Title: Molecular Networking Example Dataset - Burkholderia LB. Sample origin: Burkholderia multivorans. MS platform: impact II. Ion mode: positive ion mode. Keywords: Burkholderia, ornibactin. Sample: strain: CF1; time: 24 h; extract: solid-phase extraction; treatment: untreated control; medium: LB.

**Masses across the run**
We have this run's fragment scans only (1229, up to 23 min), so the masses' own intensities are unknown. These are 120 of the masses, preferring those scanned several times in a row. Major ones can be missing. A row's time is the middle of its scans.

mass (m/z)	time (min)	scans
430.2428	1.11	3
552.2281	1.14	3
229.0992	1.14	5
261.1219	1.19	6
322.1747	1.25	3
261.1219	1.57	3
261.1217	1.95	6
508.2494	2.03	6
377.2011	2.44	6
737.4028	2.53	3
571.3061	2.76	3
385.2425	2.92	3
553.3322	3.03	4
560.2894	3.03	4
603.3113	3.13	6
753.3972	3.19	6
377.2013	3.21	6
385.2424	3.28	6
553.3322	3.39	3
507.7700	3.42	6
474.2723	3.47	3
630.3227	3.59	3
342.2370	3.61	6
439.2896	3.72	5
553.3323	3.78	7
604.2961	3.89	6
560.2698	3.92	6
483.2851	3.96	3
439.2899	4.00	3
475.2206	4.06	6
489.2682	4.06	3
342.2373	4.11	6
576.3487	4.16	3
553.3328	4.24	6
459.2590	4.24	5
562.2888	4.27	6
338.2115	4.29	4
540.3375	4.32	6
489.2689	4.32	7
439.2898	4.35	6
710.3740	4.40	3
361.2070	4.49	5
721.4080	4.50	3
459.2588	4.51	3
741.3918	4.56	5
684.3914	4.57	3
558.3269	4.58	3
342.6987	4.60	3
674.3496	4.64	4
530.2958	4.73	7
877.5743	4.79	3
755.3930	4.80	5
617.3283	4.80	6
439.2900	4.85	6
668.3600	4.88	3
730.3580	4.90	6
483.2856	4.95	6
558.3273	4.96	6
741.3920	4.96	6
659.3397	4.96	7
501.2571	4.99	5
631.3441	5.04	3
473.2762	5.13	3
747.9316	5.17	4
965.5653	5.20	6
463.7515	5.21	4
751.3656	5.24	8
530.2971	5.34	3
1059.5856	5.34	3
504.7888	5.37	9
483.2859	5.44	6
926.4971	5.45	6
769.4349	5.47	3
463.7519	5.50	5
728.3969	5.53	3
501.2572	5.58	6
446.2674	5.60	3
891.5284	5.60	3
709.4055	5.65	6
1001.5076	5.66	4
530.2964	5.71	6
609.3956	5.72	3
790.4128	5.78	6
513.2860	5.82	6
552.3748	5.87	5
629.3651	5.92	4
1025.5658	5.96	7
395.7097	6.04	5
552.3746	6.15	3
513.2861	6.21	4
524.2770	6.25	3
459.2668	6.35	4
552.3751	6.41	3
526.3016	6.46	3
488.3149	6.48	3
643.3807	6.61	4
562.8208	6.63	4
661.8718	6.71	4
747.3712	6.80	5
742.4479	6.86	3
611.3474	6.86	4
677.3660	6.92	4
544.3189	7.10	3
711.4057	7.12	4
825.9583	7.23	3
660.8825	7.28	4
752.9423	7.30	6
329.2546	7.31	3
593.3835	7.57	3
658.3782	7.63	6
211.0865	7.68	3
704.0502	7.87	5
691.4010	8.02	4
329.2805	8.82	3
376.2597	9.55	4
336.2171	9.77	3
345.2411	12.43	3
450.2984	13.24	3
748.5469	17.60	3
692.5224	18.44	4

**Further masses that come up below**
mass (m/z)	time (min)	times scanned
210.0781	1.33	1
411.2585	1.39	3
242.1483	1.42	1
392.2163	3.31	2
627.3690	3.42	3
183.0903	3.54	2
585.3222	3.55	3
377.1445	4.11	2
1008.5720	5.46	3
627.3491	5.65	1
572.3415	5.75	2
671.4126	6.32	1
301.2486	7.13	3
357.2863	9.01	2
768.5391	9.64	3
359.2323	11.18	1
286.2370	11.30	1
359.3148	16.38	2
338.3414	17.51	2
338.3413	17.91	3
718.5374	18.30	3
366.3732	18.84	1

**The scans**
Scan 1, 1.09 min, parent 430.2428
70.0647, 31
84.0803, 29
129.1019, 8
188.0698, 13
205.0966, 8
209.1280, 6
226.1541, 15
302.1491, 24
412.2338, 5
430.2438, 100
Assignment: Likely NCCCCC(N)C(=O)N1CCCC1C(=O)NC(Cc1c[nH]c2ccccc12)C(=O)O or a close isomer (C22H31N5O4, [M+H]+).
Fragment ions: 430.2438 = precursor | 412.2338 = C22H30N5O3+ loss of H2O | 302.1491 = C16H20N3O3+ loss of C6H12N2O | 226.1541 = C11H20N3O2+ | 209.1280 = C11H17N2O2+ | 205.0966 = C11H13N2O2+ | 188.0698 = C11H10NO2+ | 129.1019 = C6H13N2O+ | 84.0803 = C5H10N+ | 70.0647 = C4H8N+

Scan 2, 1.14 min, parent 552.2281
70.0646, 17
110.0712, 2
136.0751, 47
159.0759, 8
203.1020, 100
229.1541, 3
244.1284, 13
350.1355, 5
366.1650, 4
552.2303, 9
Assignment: Tentatively CC(NC(=O)C(N)CC(=O)O)C(=O)NC(Cc1ccc(O)cc1)C(=O)N1CCCC1C(=O)NC(CO)C(=O)O or a related isomer (C24H33N5O10, [M+H]+). Likely class: Polypeptides.
Fragment ions: 552.2303 = precursor | 244.1284 = C10H18N3O4+ | 203.1020 = C8H15N2O4+ | 159.0759 = C6H11N2O3+ | 136.0751 = C8H10NO+ | 70.0646 = C4H8N+
Candidates for C24H33N5O10 [M+H]+, with the chance of each: CC(NC(=O)C(N)CC(=O)O)C(=O)NC(Cc1ccc(O)cc1)C(=O)N1CCCC1C(=O)NC(CO)C(=O)O, p=0.24 | NCC(=O)NC(CCC(=O)O)C(=O)NC(Cc1ccc(O)cc1)C(=O)N1CCCC1C(=O)NC(CO)C(=O)O (in silico), p=0.03 | something else, p=0.73

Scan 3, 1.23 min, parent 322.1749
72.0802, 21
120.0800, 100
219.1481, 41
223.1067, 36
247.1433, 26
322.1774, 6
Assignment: Likely Val-Phe-Gly, CC(C)C(N)C(=O)NC(Cc1ccccc1)C(=O)NCC(=O)O or a close isomer (C16H23N3O4, [M+H]+).
Fragment ions: 322.1774 = precursor | 247.1433 = C14H19N2O2+ loss of C2H5NO2 | 223.1067 = C11H15N2O3+ loss of C5H9NO | 219.1481 = C13H19N2O+ loss of C3H5NO3 | 120.0800 = C8H10N+ | 72.0802 = C4H10N+

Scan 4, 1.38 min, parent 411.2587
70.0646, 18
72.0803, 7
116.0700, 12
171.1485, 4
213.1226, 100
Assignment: Likely CC(C)C(N)C(=O)NC(C(=O)N1CCCC1C(=O)N1CCCC1C(=O)O)C(C)C or a close isomer (C20H34N4O5, [M+H]+).
Fragment ions: 213.1226 = C10H17N2O3+ loss of C10H18N2O2 | 171.1485 = C9H19N2O+ | 116.0700 = C5H10NO2+ | 72.0803 = C4H10N+ | 70.0646 = C4H8N+

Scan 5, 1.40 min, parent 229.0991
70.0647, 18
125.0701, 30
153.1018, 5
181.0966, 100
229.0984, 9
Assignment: Tentatively cyclo(methionylpropyl), CSCCC1NC(=O)C2CCCN2C1=O or a related isomer (C10H16N2O2S, [M+H]+).
Fragment ions: 229.0984 = precursor | 181.0966 = C9H13N2O2+ loss of CH4S | 153.1018 = C8H13N2O+ loss of C2H4OS | 125.0701 = C6H9N2O+ loss of C4H8OS | 70.0647 = C4H8N+ loss of C6H9NO2S

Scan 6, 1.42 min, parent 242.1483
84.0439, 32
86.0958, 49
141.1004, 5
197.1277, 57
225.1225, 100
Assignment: Tentatively CC(C)CC1NC(=O)C(CCC(N)=O)NC1=O or a related isomer (C11H19N3O3, [M+H]+).
Fragment ions: 225.1225 = C11H17N2O3+ loss of NH3 | 197.1277 = C10H17N2O2+ loss of CH3NO | 141.1004 = C7H13N2O+ loss of C4H7NO2 | 86.0958 = C5H12N+ loss of C6H8N2O3 | 84.0439 = C4H6NO+ loss of C7H14N2O2

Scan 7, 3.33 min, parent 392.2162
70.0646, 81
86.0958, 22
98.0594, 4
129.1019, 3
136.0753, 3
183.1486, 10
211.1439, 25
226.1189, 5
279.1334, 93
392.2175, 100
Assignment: Tentatively Ile-Pro-Tyr, CCC(C)C(N)C(=O)N1CCCC1C(=O)NC(Cc1ccc(O)cc1)C(=O)O or a related isomer (C20H29N3O5, [M+H]+). Likely class: Carboxylic acids and derivatives.
Fragment ions: 392.2175 = precursor | 279.1334 = C14H19N2O4+ loss of C6H11NO | 226.1189 = C10H16N3O3+ loss of C10H14O2 | 211.1439 = C11H19N2O2+ loss of C9H11NO3 | 98.0594 = C5H8NO+ | 86.0958 = C5H12N+ | 70.0646 = C4H8N+
Candidates for C20H29N3O5 [M+H]+, with the chance of each: Ile-Pro-Tyr, CCC(C)C(N)C(=O)N1CCCC1C(=O)NC(Cc1ccc(O)cc1)C(=O)O, p=0.29 | Leu-Pro-Tyr, CC(C)CC(N)C(=O)N1CCCC1C(=O)NC(Cc1ccc(O)cc1)C(=O)O, p=0.15 | something else, p=0.56

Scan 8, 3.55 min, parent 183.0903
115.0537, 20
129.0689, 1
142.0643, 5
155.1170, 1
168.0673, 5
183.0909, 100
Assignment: [M+H]+ of C12H10N2: Harman, Cc1nccc2c1[nH]c1ccccc12.
Fragment ions: 183.0909 = precursor | 142.0643 = C10H8N+ loss of C2H3N | 115.0537 = C9H7+ loss of C3H4N2
Candidates for C12H10N2 [M+H]+, with the chance of each: Harman, Cc1nccc2c1[nH]c1ccccc12, p=0.92 | something else, p=0.08

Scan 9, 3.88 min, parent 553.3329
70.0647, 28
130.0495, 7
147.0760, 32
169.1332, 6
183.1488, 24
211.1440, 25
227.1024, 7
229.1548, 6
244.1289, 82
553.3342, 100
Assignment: Tentatively CC(C)CC(N)C(=O)N1CCCC1C(=O)NC(C(=O)N1CCCC1C(=O)NC(CCC(N)=O)C(=O)O)C(C)C or a related isomer (C26H44N6O7, [M+H]+).
Fragment ions: 553.3342 = precursor | 244.1289 = C10H18N3O4+ | 229.1548 = C11H21N2O3+ | 211.1440 = C11H19N2O2+ | 169.1332 = C9H17N2O+ | 147.0760 = C5H11N2O3+ | 130.0495 = C5H8NO3+ | 70.0647 = C4H8N+

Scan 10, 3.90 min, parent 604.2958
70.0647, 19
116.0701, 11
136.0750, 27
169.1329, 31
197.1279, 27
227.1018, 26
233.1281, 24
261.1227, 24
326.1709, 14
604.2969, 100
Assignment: Likely beta-casochemotide-1, CC(C)C(NC(=O)C1CCCN1C(=O)C(N)Cc1ccc(O)cc1)C(=O)NC(CCC(=O)O)C(=O)N1CCCC1C(=O)O or a close isomer (C29H41N5O9, [M+H]+).
Fragment ions: 604.2969 = precursor | 261.1227 = C14H17N2O3+ | 233.1281 = C13H17N2O2+ | 227.1018 = C10H15N2O4+ | 197.1279 = C10H17N2O2+ | 169.1329 = C9H17N2O+ | 136.0750 = C8H10NO+ | 116.0701 = C5H10NO2+ | 70.0647 = C4H8N+

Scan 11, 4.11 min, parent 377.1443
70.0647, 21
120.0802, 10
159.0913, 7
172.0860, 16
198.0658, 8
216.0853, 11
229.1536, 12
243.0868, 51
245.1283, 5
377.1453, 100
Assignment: Likely Riboflavin, Cc1cc2nc3c(=O)[nH]c(=O)nc-3n(CC(O)C(O)C(O)CO)c2cc1C (C17H20N4O6, [M+H]+).
Fragment ions: 377.1453 = precursor | 245.1283 = C14H17N2O2+ loss of C3H4N2O4 | 216.0853 = C9H14NO5+ loss of C8H7N3O | 198.0658 = C11H8N3O+ loss of C6H13NO5 | 172.0860 = C10H10N3+ | 159.0913 = C10H11N2+ | 120.0802 = C8H10N+ | 70.0647 = C4H8N+
Candidates for C17H20N4O6 [M+H]+, with the chance of each: Riboflavin, Cc1cc2nc3c(=O)[nH]c(=O)nc-3n(CC(O)C(O)C(O)CO)c2cc1C, p=0.81 | Cc1cc2nc3[nH]c(=O)n(CC(O)C(O)C(O)CO)c(=O)c3nc2cc1C, p=0.03 | Cc1cccc2c1nc1c(=O)n(C)c(=O)nc-1n2CC(O)C(O)C(O)CO, p=0.03 | something else, p=0.13

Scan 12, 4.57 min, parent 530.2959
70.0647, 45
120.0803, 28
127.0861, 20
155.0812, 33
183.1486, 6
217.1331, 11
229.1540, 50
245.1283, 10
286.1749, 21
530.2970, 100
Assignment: Tentatively CCC(C)C(NC(=O)C1CCCN1C(=O)CNC(=O)C1CCCN1C(=O)C(N)Cc1ccccc1)C(=O)O or a related isomer (C27H39N5O6, [M+H]+).
Fragment ions: 530.2970 = precursor | 245.1283 = C14H17N2O2+ | 229.1540 = C11H21N2O3+ | 217.1331 = C13H17N2O+ | 155.0812 = C7H11N2O2+ | 127.0861 = C6H11N2O+ | 120.0803 = C8H10N+ | 70.0647 = C4H8N+
Candidates for C27H39N5O6 [M+H]+, with the chance of each: CCC(C)C(NC(=O)C1CCCN1C(=O)CNC(=O)C1CCCN1C(=O)C(N)Cc1ccccc1)C(=O)O, p=0.40 | CC(C)CC(NC(=O)C1CCCN1C(=O)CNC(=O)C1CCCN1C(=O)C(N)Cc1ccccc1)C(=O)O (in silico), p=0.04 | something else, p=0.56

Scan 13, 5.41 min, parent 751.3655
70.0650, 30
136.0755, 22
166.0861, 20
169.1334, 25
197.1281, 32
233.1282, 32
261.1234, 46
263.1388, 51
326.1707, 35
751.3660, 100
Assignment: Likely CC(C)C(NC(=O)C1CCCN1C(=O)C(N)Cc1ccc(O)cc1)C(=O)NC(CCC(=O)O)C(=O)N1CCCC1C(=O)NC(Cc1ccccc1)C(=O)O or a close isomer (C38H50N6O10, [M+H]+).
Fragment ions: 751.3660 = precursor | 263.1388 = C14H19N2O3+ | 261.1234 = C14H17N2O3+ | 233.1282 = C13H17N2O2+ | 197.1281 = C10H17N2O2+ | 169.1334 = C9H17N2O+ | 166.0861 = C9H12NO2+ | 136.0755 = C8H10NO+ | 70.0650 = C4H8N+

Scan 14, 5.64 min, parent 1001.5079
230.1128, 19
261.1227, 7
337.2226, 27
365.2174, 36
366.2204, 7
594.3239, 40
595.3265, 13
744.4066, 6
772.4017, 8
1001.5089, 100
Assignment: Tentatively CCC(C)C(NC(=O)C1CCCN1C(=O)CNC(=O)C1CCCN1C(=O)C(Cc1ccccc1)NC(=O)C1CCCN1C(=O)C(N)Cc1ccc(O)cc1)C(=O)N1CCCC1C(=O)NC(CC(N)=O)C(=O)O or a related isomer (C50H68N10O12, [M+H]+). Likely class: Carboxylic acids and derivatives.
Candidates for C50H68N10O12 [M+H]+, with the chance of each: CCC(C)C(NC(=O)C1CCCN1C(=O)CNC(=O)C1CCCN1C(=O)C(Cc1ccccc1)NC(=O)C1CCCN1C(=O)C(N)Cc1ccc(O)cc1)C(=O)N1CCCC1C(=O)NC(CC(N)=O)C(=O)O, p=0.38 | something else, p=0.62

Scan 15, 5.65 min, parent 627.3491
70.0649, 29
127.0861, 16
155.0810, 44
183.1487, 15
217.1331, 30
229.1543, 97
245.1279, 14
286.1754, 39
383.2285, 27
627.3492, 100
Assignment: Likely Isoleucine, L-prolyl-phenylalanyl-prolylglycyl-prolyl-, CCC(C)C(NC(=O)C1CCCN1C(=O)CNC(=O)C1CCCN1C(=O)C(Cc1ccccc1)NC(=O)C1CCCN1)C(=O)O or a close isomer (C32H46N6O7, [M+H]+).
Fragment ions: 627.3492 = precursor | 286.1754 = C13H24N3O4+ | 245.1279 = C14H17N2O2+ | 229.1543 = C11H21N2O3+ | 217.1331 = C13H17N2O+ | 155.0810 = C7H11N2O2+ | 127.0861 = C6H11N2O+ | 70.0649 = C4H8N+

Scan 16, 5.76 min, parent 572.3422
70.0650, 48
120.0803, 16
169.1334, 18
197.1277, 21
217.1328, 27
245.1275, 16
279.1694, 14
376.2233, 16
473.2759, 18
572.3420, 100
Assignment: Tentatively CC(C)CC(NC(=O)C(Cc1ccccc1)NC(=O)C1CCCN1C(=O)C1CCCN1C(=O)C(N)C(C)C)C(=O)O or a related isomer (C30H45N5O6, [M+H]+). Likely class: Polypeptides.
Fragment ions: 572.3420 = precursor | 473.2759 = C25H37N4O5+ loss of C5H9NO | 279.1694 = C15H23N2O3+ | 245.1275 = C14H17N2O2+ | 217.1328 = C13H17N2O+ | 197.1277 = C10H17N2O2+ | 169.1334 = C9H17N2O+ | 120.0803 = C8H10N+ | 70.0650 = C4H8N+

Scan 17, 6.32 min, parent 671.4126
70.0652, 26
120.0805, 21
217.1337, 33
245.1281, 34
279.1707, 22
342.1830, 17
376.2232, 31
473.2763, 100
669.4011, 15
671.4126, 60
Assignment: Tentatively CC(C)CC(NC(=O)C(Cc1ccccc1)NC(=O)C1CCCN1C(=O)C1CCCN1C(=O)C(NC(=O)C(N)C(C)C)C(C)C)C(=O)O or a related isomer (C35H54N6O7, [M+H]+).
Fragment ions: 671.4126 = precursor | 245.1281 = C14H17N2O2+ | 217.1337 = C13H17N2O+ | 120.0805 = C8H10N+ | 70.0652 = C4H8N+

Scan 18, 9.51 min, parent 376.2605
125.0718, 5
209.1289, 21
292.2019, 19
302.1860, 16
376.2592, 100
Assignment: Likely CC(C)(C)C(=O)Nc1cc(NC(=O)C(C)(C)C)cc(NC(=O)C(C)(C)C)c1 (C21H33N3O3, [M+H]+). Likely class: Benzene and substituted derivatives.
Fragment ions: 376.2592 = precursor | 302.1860 = C17H24N3O2+ loss of C4H10O | 292.2019 = C16H26N3O2+ loss of C5H8O | 209.1289 = C11H17N2O2+ loss of C10H17NO | 125.0718 = C6H9N2O+
Candidates for C21H33N3O3 [M+H]+, with the chance of each: CC(C)(C)C(=O)Nc1cc(NC(=O)C(C)(C)C)cc(NC(=O)C(C)(C)C)c1, p=0.72 | something else, p=0.28

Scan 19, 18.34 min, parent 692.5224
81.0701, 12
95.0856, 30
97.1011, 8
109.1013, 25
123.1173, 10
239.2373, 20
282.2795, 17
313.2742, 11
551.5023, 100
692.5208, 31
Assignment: PE 32:0, C37H74NO8P, [M+H]+; phosphatidylethanolamine by its class-specific fragments.
Fragment ions: 692.5208 = precursor | 551.5023 = C35H67O4+ loss of C2H8NO4P | 313.2742 = C19H37O3+ | 282.2795 = C18H36NO+ | 239.2373 = C16H31O+ | 123.1173 = C9H15+ | 109.1013 = C8H13+ | 97.1011 = C7H13+ | 95.0856 = C7H11+ | 81.0701 = C6H9+

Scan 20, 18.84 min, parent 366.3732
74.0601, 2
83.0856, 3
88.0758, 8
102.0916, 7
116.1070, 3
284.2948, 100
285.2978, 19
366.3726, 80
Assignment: Likely N-cyclohexyloctadecanamide, CCCCCCCCCCCCCCCCCC(=O)NC1CCCCC1 or a close isomer (C24H47NO, [M+H]+).
Fragment ions: 366.3726 = precursor | 284.2948 = C18H38NO+ loss of C6H10 | 102.0916 = C5H12NO+ | 88.0758 = C4H10NO+

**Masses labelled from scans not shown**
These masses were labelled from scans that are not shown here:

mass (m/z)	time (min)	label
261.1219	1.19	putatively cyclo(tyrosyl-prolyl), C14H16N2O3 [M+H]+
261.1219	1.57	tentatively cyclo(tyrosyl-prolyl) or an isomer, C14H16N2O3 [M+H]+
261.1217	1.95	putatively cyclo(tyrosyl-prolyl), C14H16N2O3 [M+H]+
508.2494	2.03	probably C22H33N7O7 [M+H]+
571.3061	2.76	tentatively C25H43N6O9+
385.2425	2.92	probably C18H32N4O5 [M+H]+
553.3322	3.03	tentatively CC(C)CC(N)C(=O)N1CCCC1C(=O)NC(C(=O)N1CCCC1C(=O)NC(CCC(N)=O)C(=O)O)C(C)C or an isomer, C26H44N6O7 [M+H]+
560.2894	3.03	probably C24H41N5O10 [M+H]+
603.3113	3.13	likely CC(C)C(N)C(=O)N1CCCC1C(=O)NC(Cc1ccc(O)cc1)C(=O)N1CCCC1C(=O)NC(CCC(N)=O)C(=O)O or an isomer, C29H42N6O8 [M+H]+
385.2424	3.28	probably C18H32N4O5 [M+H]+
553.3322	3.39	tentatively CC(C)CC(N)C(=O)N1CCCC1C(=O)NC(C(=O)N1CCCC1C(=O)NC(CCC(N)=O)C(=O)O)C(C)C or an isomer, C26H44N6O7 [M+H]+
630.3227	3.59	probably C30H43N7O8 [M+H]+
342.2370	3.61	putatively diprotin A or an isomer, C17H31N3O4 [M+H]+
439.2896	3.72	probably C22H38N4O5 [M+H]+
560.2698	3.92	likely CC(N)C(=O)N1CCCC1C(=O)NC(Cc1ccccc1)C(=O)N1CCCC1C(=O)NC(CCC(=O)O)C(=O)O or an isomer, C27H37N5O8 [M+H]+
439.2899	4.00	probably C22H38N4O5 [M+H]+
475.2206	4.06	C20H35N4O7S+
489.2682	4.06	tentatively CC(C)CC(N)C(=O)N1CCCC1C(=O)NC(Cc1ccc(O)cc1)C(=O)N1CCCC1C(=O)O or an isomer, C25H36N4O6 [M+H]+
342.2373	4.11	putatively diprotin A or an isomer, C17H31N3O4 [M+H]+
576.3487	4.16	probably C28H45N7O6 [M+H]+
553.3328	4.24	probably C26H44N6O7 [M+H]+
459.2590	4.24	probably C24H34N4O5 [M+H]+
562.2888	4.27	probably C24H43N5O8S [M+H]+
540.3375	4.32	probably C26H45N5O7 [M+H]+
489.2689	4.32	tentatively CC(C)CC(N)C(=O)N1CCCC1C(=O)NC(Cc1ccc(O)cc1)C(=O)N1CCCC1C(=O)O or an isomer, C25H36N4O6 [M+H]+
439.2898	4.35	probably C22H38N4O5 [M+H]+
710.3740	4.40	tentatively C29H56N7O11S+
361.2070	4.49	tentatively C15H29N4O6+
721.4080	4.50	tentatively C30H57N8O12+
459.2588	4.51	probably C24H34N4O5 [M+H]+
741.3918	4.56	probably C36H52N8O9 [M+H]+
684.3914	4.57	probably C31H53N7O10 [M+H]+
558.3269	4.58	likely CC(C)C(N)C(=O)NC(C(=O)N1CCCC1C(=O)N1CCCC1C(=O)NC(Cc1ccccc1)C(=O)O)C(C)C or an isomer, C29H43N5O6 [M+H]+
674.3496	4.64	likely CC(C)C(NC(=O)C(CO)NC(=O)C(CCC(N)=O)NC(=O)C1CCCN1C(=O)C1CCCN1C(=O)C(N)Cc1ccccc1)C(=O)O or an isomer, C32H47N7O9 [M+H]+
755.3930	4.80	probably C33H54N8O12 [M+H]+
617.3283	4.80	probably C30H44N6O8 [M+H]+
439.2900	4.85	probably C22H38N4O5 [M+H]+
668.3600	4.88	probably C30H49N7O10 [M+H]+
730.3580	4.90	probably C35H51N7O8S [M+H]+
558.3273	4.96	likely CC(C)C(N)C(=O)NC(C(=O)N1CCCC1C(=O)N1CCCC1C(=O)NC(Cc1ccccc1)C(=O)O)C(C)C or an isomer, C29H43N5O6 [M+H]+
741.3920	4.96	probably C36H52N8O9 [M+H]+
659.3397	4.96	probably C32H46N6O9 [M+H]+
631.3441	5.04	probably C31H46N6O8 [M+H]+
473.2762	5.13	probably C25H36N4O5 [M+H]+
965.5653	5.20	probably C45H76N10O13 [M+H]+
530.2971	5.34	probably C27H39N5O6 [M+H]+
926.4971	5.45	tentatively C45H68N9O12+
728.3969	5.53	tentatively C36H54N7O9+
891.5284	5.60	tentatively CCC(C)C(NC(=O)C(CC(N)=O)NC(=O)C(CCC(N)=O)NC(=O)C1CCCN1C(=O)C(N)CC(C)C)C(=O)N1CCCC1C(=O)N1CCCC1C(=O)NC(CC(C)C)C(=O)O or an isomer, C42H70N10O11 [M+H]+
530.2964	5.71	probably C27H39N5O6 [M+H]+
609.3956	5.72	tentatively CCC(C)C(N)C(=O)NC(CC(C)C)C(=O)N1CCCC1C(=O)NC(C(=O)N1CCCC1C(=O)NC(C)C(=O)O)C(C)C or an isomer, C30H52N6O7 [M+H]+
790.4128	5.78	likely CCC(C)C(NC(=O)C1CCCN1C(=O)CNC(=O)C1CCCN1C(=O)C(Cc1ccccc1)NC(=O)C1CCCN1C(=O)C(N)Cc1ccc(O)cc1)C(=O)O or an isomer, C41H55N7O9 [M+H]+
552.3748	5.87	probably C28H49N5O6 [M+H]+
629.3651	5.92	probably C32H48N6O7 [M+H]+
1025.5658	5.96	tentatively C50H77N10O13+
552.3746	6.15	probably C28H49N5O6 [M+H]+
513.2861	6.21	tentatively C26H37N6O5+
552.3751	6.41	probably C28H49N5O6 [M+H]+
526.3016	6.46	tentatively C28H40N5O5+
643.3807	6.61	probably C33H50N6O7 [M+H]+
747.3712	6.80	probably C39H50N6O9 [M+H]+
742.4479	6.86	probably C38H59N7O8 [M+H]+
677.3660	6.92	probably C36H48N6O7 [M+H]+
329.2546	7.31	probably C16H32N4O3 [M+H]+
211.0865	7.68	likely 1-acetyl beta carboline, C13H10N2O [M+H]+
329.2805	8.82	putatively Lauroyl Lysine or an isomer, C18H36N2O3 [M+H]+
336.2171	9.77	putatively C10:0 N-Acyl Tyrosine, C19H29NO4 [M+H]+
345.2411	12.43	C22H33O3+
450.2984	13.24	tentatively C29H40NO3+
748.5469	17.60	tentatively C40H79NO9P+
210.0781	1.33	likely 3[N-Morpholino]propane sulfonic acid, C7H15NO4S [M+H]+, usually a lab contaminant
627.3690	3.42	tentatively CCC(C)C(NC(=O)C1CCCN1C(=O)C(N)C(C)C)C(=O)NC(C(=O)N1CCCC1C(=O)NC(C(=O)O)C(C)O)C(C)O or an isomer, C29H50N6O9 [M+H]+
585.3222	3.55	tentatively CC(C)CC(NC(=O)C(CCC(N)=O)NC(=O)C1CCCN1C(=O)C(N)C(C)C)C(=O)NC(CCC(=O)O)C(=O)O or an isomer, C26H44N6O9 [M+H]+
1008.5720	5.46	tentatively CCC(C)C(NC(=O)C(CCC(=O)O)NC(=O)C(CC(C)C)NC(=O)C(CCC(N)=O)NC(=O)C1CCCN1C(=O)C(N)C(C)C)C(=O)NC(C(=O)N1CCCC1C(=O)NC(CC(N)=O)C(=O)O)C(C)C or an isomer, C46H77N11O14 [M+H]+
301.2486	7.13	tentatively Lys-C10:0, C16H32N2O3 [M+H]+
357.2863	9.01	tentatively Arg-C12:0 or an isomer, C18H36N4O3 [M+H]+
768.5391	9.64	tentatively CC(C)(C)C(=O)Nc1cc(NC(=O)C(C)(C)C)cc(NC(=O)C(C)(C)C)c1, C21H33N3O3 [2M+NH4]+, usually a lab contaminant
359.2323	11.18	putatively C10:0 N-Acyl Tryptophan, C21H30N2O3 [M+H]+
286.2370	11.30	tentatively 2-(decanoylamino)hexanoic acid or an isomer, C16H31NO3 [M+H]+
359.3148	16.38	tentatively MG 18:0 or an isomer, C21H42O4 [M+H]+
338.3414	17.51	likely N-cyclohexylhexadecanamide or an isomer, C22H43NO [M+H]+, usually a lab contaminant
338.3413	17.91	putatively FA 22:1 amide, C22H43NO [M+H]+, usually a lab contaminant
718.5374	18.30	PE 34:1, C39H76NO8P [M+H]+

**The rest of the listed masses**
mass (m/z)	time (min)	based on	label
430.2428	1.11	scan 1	likely NCCCCC(N)C(=O)N1CCCC1C(=O)NC(Cc1c[nH]c2ccccc12)C(=O)O or an isomer, C22H31N5O4 [M+H]+
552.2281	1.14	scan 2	tentatively CC(NC(=O)C(N)CC(=O)O)C(=O)NC(Cc1ccc(O)cc1)C(=O)N1CCCC1C(=O)NC(CO)C(=O)O or an isomer, C24H33N5O10 [M+H]+
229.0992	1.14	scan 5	tentatively cyclo(methionylpropyl) or an isomer, C10H16N2O2S [M+H]+
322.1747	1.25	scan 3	likely Val-Phe-Gly or an isomer, C16H23N3O4 [M+H]+
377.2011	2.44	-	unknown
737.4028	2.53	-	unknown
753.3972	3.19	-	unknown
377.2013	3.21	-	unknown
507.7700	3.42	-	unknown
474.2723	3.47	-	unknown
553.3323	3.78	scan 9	tentatively CC(C)CC(N)C(=O)N1CCCC1C(=O)NC(C(=O)N1CCCC1C(=O)NC(CCC(N)=O)C(=O)O)C(C)C or an isomer, C26H44N6O7 [M+H]+
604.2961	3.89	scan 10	likely beta-casochemotide-1 or an isomer, C29H41N5O9 [M+H]+
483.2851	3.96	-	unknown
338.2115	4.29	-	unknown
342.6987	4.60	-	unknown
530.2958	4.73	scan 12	tentatively CCC(C)C(NC(=O)C1CCCN1C(=O)CNC(=O)C1CCCN1C(=O)C(N)Cc1ccccc1)C(=O)O or an isomer, C27H39N5O6 [M+H]+
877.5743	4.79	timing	probably [2M+H]+ of the molecule that gives 439.2900 (C22H38N4O5)
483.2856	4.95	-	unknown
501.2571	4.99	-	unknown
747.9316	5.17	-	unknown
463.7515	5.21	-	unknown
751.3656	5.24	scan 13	likely CC(C)C(NC(=O)C1CCCN1C(=O)C(N)Cc1ccc(O)cc1)C(=O)NC(CCC(=O)O)C(=O)N1CCCC1C(=O)NC(Cc1ccccc1)C(=O)O or an isomer, C38H50N6O10 [M+H]+
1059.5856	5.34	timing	probably [2M+H]+ of the molecule that gives 530.2971 (C27H39N5O6)
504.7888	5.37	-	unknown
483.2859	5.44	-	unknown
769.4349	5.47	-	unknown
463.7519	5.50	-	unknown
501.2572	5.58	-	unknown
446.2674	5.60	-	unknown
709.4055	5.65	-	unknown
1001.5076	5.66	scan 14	tentatively CCC(C)C(NC(=O)C1CCCN1C(=O)CNC(=O)C1CCCN1C(=O)C(Cc1ccccc1)NC(=O)C1CCCN1C(=O)C(N)Cc1ccc(O)cc1)C(=O)N1CCCC1C(=O)NC(CC(N)=O)C(=O)O or an isomer, C50H68N10O12 [M+H]+
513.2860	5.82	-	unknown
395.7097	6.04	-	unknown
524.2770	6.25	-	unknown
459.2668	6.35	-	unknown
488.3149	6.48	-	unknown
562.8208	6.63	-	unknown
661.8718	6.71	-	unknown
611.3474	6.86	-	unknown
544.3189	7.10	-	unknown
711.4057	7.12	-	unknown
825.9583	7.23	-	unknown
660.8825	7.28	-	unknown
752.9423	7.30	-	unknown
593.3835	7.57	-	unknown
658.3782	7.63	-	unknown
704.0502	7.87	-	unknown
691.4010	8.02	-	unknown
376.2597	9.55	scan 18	likely CC(C)(C)C(=O)Nc1cc(NC(=O)C(C)(C)C)cc(NC(=O)C(C)(C)C)c1, C21H33N3O3 [M+H]+, usually a lab contaminant
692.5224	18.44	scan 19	PE 32:0, C37H74NO8P [M+H]+
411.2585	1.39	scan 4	likely CC(C)C(N)C(=O)NC(C(=O)N1CCCC1C(=O)N1CCCC1C(=O)O)C(C)C or an isomer, C20H34N4O5 [M+H]+
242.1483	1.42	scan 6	tentatively CC(C)CC1NC(=O)C(CCC(N)=O)NC1=O or an isomer, C11H19N3O3 [M+H]+
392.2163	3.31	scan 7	tentatively Ile-Pro-Tyr or an isomer, C20H29N3O5 [M+H]+
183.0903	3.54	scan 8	Harman, C12H10N2 [M+H]+
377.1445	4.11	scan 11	likely Riboflavin, C17H20N4O6 [M+H]+
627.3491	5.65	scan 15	likely Isoleucine, L-prolyl-phenylalanyl-prolylglycyl-prolyl- or an isomer, C32H46N6O7 [M+H]+
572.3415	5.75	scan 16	tentatively CC(C)CC(NC(=O)C(Cc1ccccc1)NC(=O)C1CCCN1C(=O)C1CCCN1C(=O)C(N)C(C)C)C(=O)O or an isomer, C30H45N5O6 [M+H]+
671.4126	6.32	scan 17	tentatively CC(C)CC(NC(=O)C(Cc1ccccc1)NC(=O)C1CCCN1C(=O)C1CCCN1C(=O)C(NC(=O)C(N)C(C)C)C(C)C)C(=O)O or an isomer, C35H54N6O7 [M+H]+
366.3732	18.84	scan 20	likely N-cyclohexyloctadecanamide or an isomer, C24H47NO [M+H]+, usually a lab contaminant

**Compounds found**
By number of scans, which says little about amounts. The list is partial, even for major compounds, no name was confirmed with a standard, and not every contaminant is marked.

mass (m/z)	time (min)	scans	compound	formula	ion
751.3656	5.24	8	likely CC(C)C(NC(=O)C1CCCN1C(=O)C(N)Cc1ccc(O)cc1)C(=O)NC(CCC(=O)O)C(=O)N1CCCC1C(=O)NC(Cc1ccccc1)C(=O)O or an isomer	C38H50N6O10	[M+H]+
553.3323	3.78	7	tentatively CC(C)CC(N)C(=O)N1CCCC1C(=O)NC(C(=O)N1CCCC1C(=O)NC(CCC(N)=O)C(=O)O)C(C)C or an isomer	C26H44N6O7	[M+H]+
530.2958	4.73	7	tentatively CCC(C)C(NC(=O)C1CCCN1C(=O)CNC(=O)C1CCCN1C(=O)C(N)Cc1ccccc1)C(=O)O or an isomer	C27H39N5O6	[M+H]+
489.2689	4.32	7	tentatively CC(C)CC(N)C(=O)N1CCCC1C(=O)NC(Cc1ccc(O)cc1)C(=O)N1CCCC1C(=O)O or an isomer	C25H36N4O6	[M+H]+
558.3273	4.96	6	likely CC(C)C(N)C(=O)NC(C(=O)N1CCCC1C(=O)N1CCCC1C(=O)NC(Cc1ccccc1)C(=O)O)C(C)C or an isomer	C29H43N5O6	[M+H]+
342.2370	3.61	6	putatively diprotin A or an isomer	C17H31N3O4	[M+H]+
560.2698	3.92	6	likely CC(N)C(=O)N1CCCC1C(=O)NC(Cc1ccccc1)C(=O)N1CCCC1C(=O)NC(CCC(=O)O)C(=O)O or an isomer	C27H37N5O8	[M+H]+
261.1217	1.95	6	putatively cyclo(tyrosyl-prolyl)	C14H16N2O3	[M+H]+
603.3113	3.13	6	likely CC(C)C(N)C(=O)N1CCCC1C(=O)NC(Cc1ccc(O)cc1)C(=O)N1CCCC1C(=O)NC(CCC(N)=O)C(=O)O or an isomer	C29H42N6O8	[M+H]+
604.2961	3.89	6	likely beta-casochemotide-1 or an isomer	C29H41N5O9	[M+H]+
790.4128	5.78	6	likely CCC(C)C(NC(=O)C1CCCN1C(=O)CNC(=O)C1CCCN1C(=O)C(Cc1ccccc1)NC(=O)C1CCCN1C(=O)C(N)Cc1ccc(O)cc1)C(=O)O or an isomer	C41H55N7O9	[M+H]+
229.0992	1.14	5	tentatively cyclo(methionylpropyl) or an isomer	C10H16N2O2S	[M+H]+
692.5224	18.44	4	PE 32:0	C37H74NO8P	[M+H]+
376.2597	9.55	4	likely CC(C)(C)C(=O)Nc1cc(NC(=O)C(C)(C)C)cc(NC(=O)C(C)(C)C)c1, usually a lab contaminant	C21H33N3O3	[M+H]+
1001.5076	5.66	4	tentatively CCC(C)C(NC(=O)C1CCCN1C(=O)CNC(=O)C1CCCN1C(=O)C(Cc1ccccc1)NC(=O)C1CCCN1C(=O)C(N)Cc1ccc(O)cc1)C(=O)N1CCCC1C(=O)NC(CC(N)=O)C(=O)O or an isomer	C50H68N10O12	[M+H]+
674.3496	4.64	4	likely CC(C)C(NC(=O)C(CO)NC(=O)C(CCC(N)=O)NC(=O)C1CCCN1C(=O)C1CCCN1C(=O)C(N)Cc1ccccc1)C(=O)O or an isomer	C32H47N7O9	[M+H]+
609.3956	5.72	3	tentatively CCC(C)C(N)C(=O)NC(CC(C)C)C(=O)N1CCCC1C(=O)NC(C(=O)N1CCCC1C(=O)NC(C)C(=O)O)C(C)C or an isomer	C30H52N6O7	[M+H]+
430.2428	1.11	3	likely NCCCCC(N)C(=O)N1CCCC1C(=O)NC(Cc1c[nH]c2ccccc12)C(=O)O or an isomer	C22H31N5O4	[M+H]+
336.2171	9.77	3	putatively C10:0 N-Acyl Tyrosine	C19H29NO4	[M+H]+
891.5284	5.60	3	tentatively CCC(C)C(NC(=O)C(CC(N)=O)NC(=O)C(CCC(N)=O)NC(=O)C1CCCN1C(=O)C(N)CC(C)C)C(=O)N1CCCC1C(=O)N1CCCC1C(=O)NC(CC(C)C)C(=O)O or an isomer	C42H70N10O11	[M+H]+
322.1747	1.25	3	likely Val-Phe-Gly or an isomer	C16H23N3O4	[M+H]+
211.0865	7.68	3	likely 1-acetyl beta carboline	C13H10N2O	[M+H]+
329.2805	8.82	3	putatively Lauroyl Lysine or an isomer	C18H36N2O3	[M+H]+
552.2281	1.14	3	tentatively CC(NC(=O)C(N)CC(=O)O)C(=O)NC(Cc1ccc(O)cc1)C(=O)N1CCCC1C(=O)NC(CO)C(=O)O or an isomer	C24H33N5O10	[M+H]+
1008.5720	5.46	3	tentatively CCC(C)C(NC(=O)C(CCC(=O)O)NC(=O)C(CC(C)C)NC(=O)C(CCC(N)=O)NC(=O)C1CCCN1C(=O)C(N)C(C)C)C(=O)NC(C(=O)N1CCCC1C(=O)NC(CC(N)=O)C(=O)O)C(C)C or an isomer	C46H77N11O14	[M+H]+
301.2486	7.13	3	tentatively Lys-C10:0	C16H32N2O3	[M+H]+
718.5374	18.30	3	PE 34:1	C39H76NO8P	[M+H]+
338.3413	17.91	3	putatively FA 22:1 amide, usually a lab contaminant	C22H43NO	[M+H]+
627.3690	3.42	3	tentatively CCC(C)C(NC(=O)C1CCCN1C(=O)C(N)C(C)C)C(=O)NC(C(=O)N1CCCC1C(=O)NC(C(=O)O)C(C)O)C(C)O or an isomer	C29H50N6O9	[M+H]+
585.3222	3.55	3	tentatively CC(C)CC(NC(=O)C(CCC(N)=O)NC(=O)C1CCCN1C(=O)C(N)C(C)C)C(=O)NC(CCC(=O)O)C(=O)O or an isomer	C26H44N6O9	[M+H]+
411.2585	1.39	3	likely CC(C)C(N)C(=O)NC(C(=O)N1CCCC1C(=O)N1CCCC1C(=O)O)C(C)C or an isomer	C20H34N4O5	[M+H]+
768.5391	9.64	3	tentatively CC(C)(C)C(=O)Nc1cc(NC(=O)C(C)(C)C)cc(NC(=O)C(C)(C)C)c1, usually a lab contaminant	C21H33N3O3	[2M+NH4]+
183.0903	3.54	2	Harman	C12H10N2	[M+H]+
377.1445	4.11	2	likely Riboflavin	C17H20N4O6	[M+H]+
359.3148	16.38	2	tentatively MG 18:0 or an isomer	C21H42O4	[M+H]+
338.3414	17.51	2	likely N-cyclohexylhexadecanamide or an isomer, usually a lab contaminant	C22H43NO	[M+H]+
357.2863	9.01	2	tentatively Arg-C12:0 or an isomer	C18H36N4O3	[M+H]+
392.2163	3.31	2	tentatively Ile-Pro-Tyr or an isomer	C20H29N3O5	[M+H]+
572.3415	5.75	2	tentatively CC(C)CC(NC(=O)C(Cc1ccccc1)NC(=O)C1CCCN1C(=O)C1CCCN1C(=O)C(N)C(C)C)C(=O)O or an isomer	C30H45N5O6	[M+H]+
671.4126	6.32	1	tentatively CC(C)CC(NC(=O)C(Cc1ccccc1)NC(=O)C1CCCN1C(=O)C1CCCN1C(=O)C(NC(=O)C(N)C(C)C)C(C)C)C(=O)O or an isomer	C35H54N6O7	[M+H]+
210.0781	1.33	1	likely 3[N-Morpholino]propane sulfonic acid, usually a lab contaminant	C7H15NO4S	[M+H]+
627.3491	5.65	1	likely Isoleucine, L-prolyl-phenylalanyl-prolylglycyl-prolyl- or an isomer	C32H46N6O7	[M+H]+
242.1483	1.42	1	tentatively CC(C)CC1NC(=O)C(CCC(N)=O)NC1=O or an isomer	C11H19N3O3	[M+H]+
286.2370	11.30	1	tentatively 2-(decanoylamino)hexanoic acid or an isomer	C16H31NO3	[M+H]+
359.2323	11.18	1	putatively C10:0 N-Acyl Tryptophan	C21H30N2O3	[M+H]+
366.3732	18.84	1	likely N-cyclohexyloctadecanamide or an isomer, usually a lab contaminant	C24H47NO	[M+H]+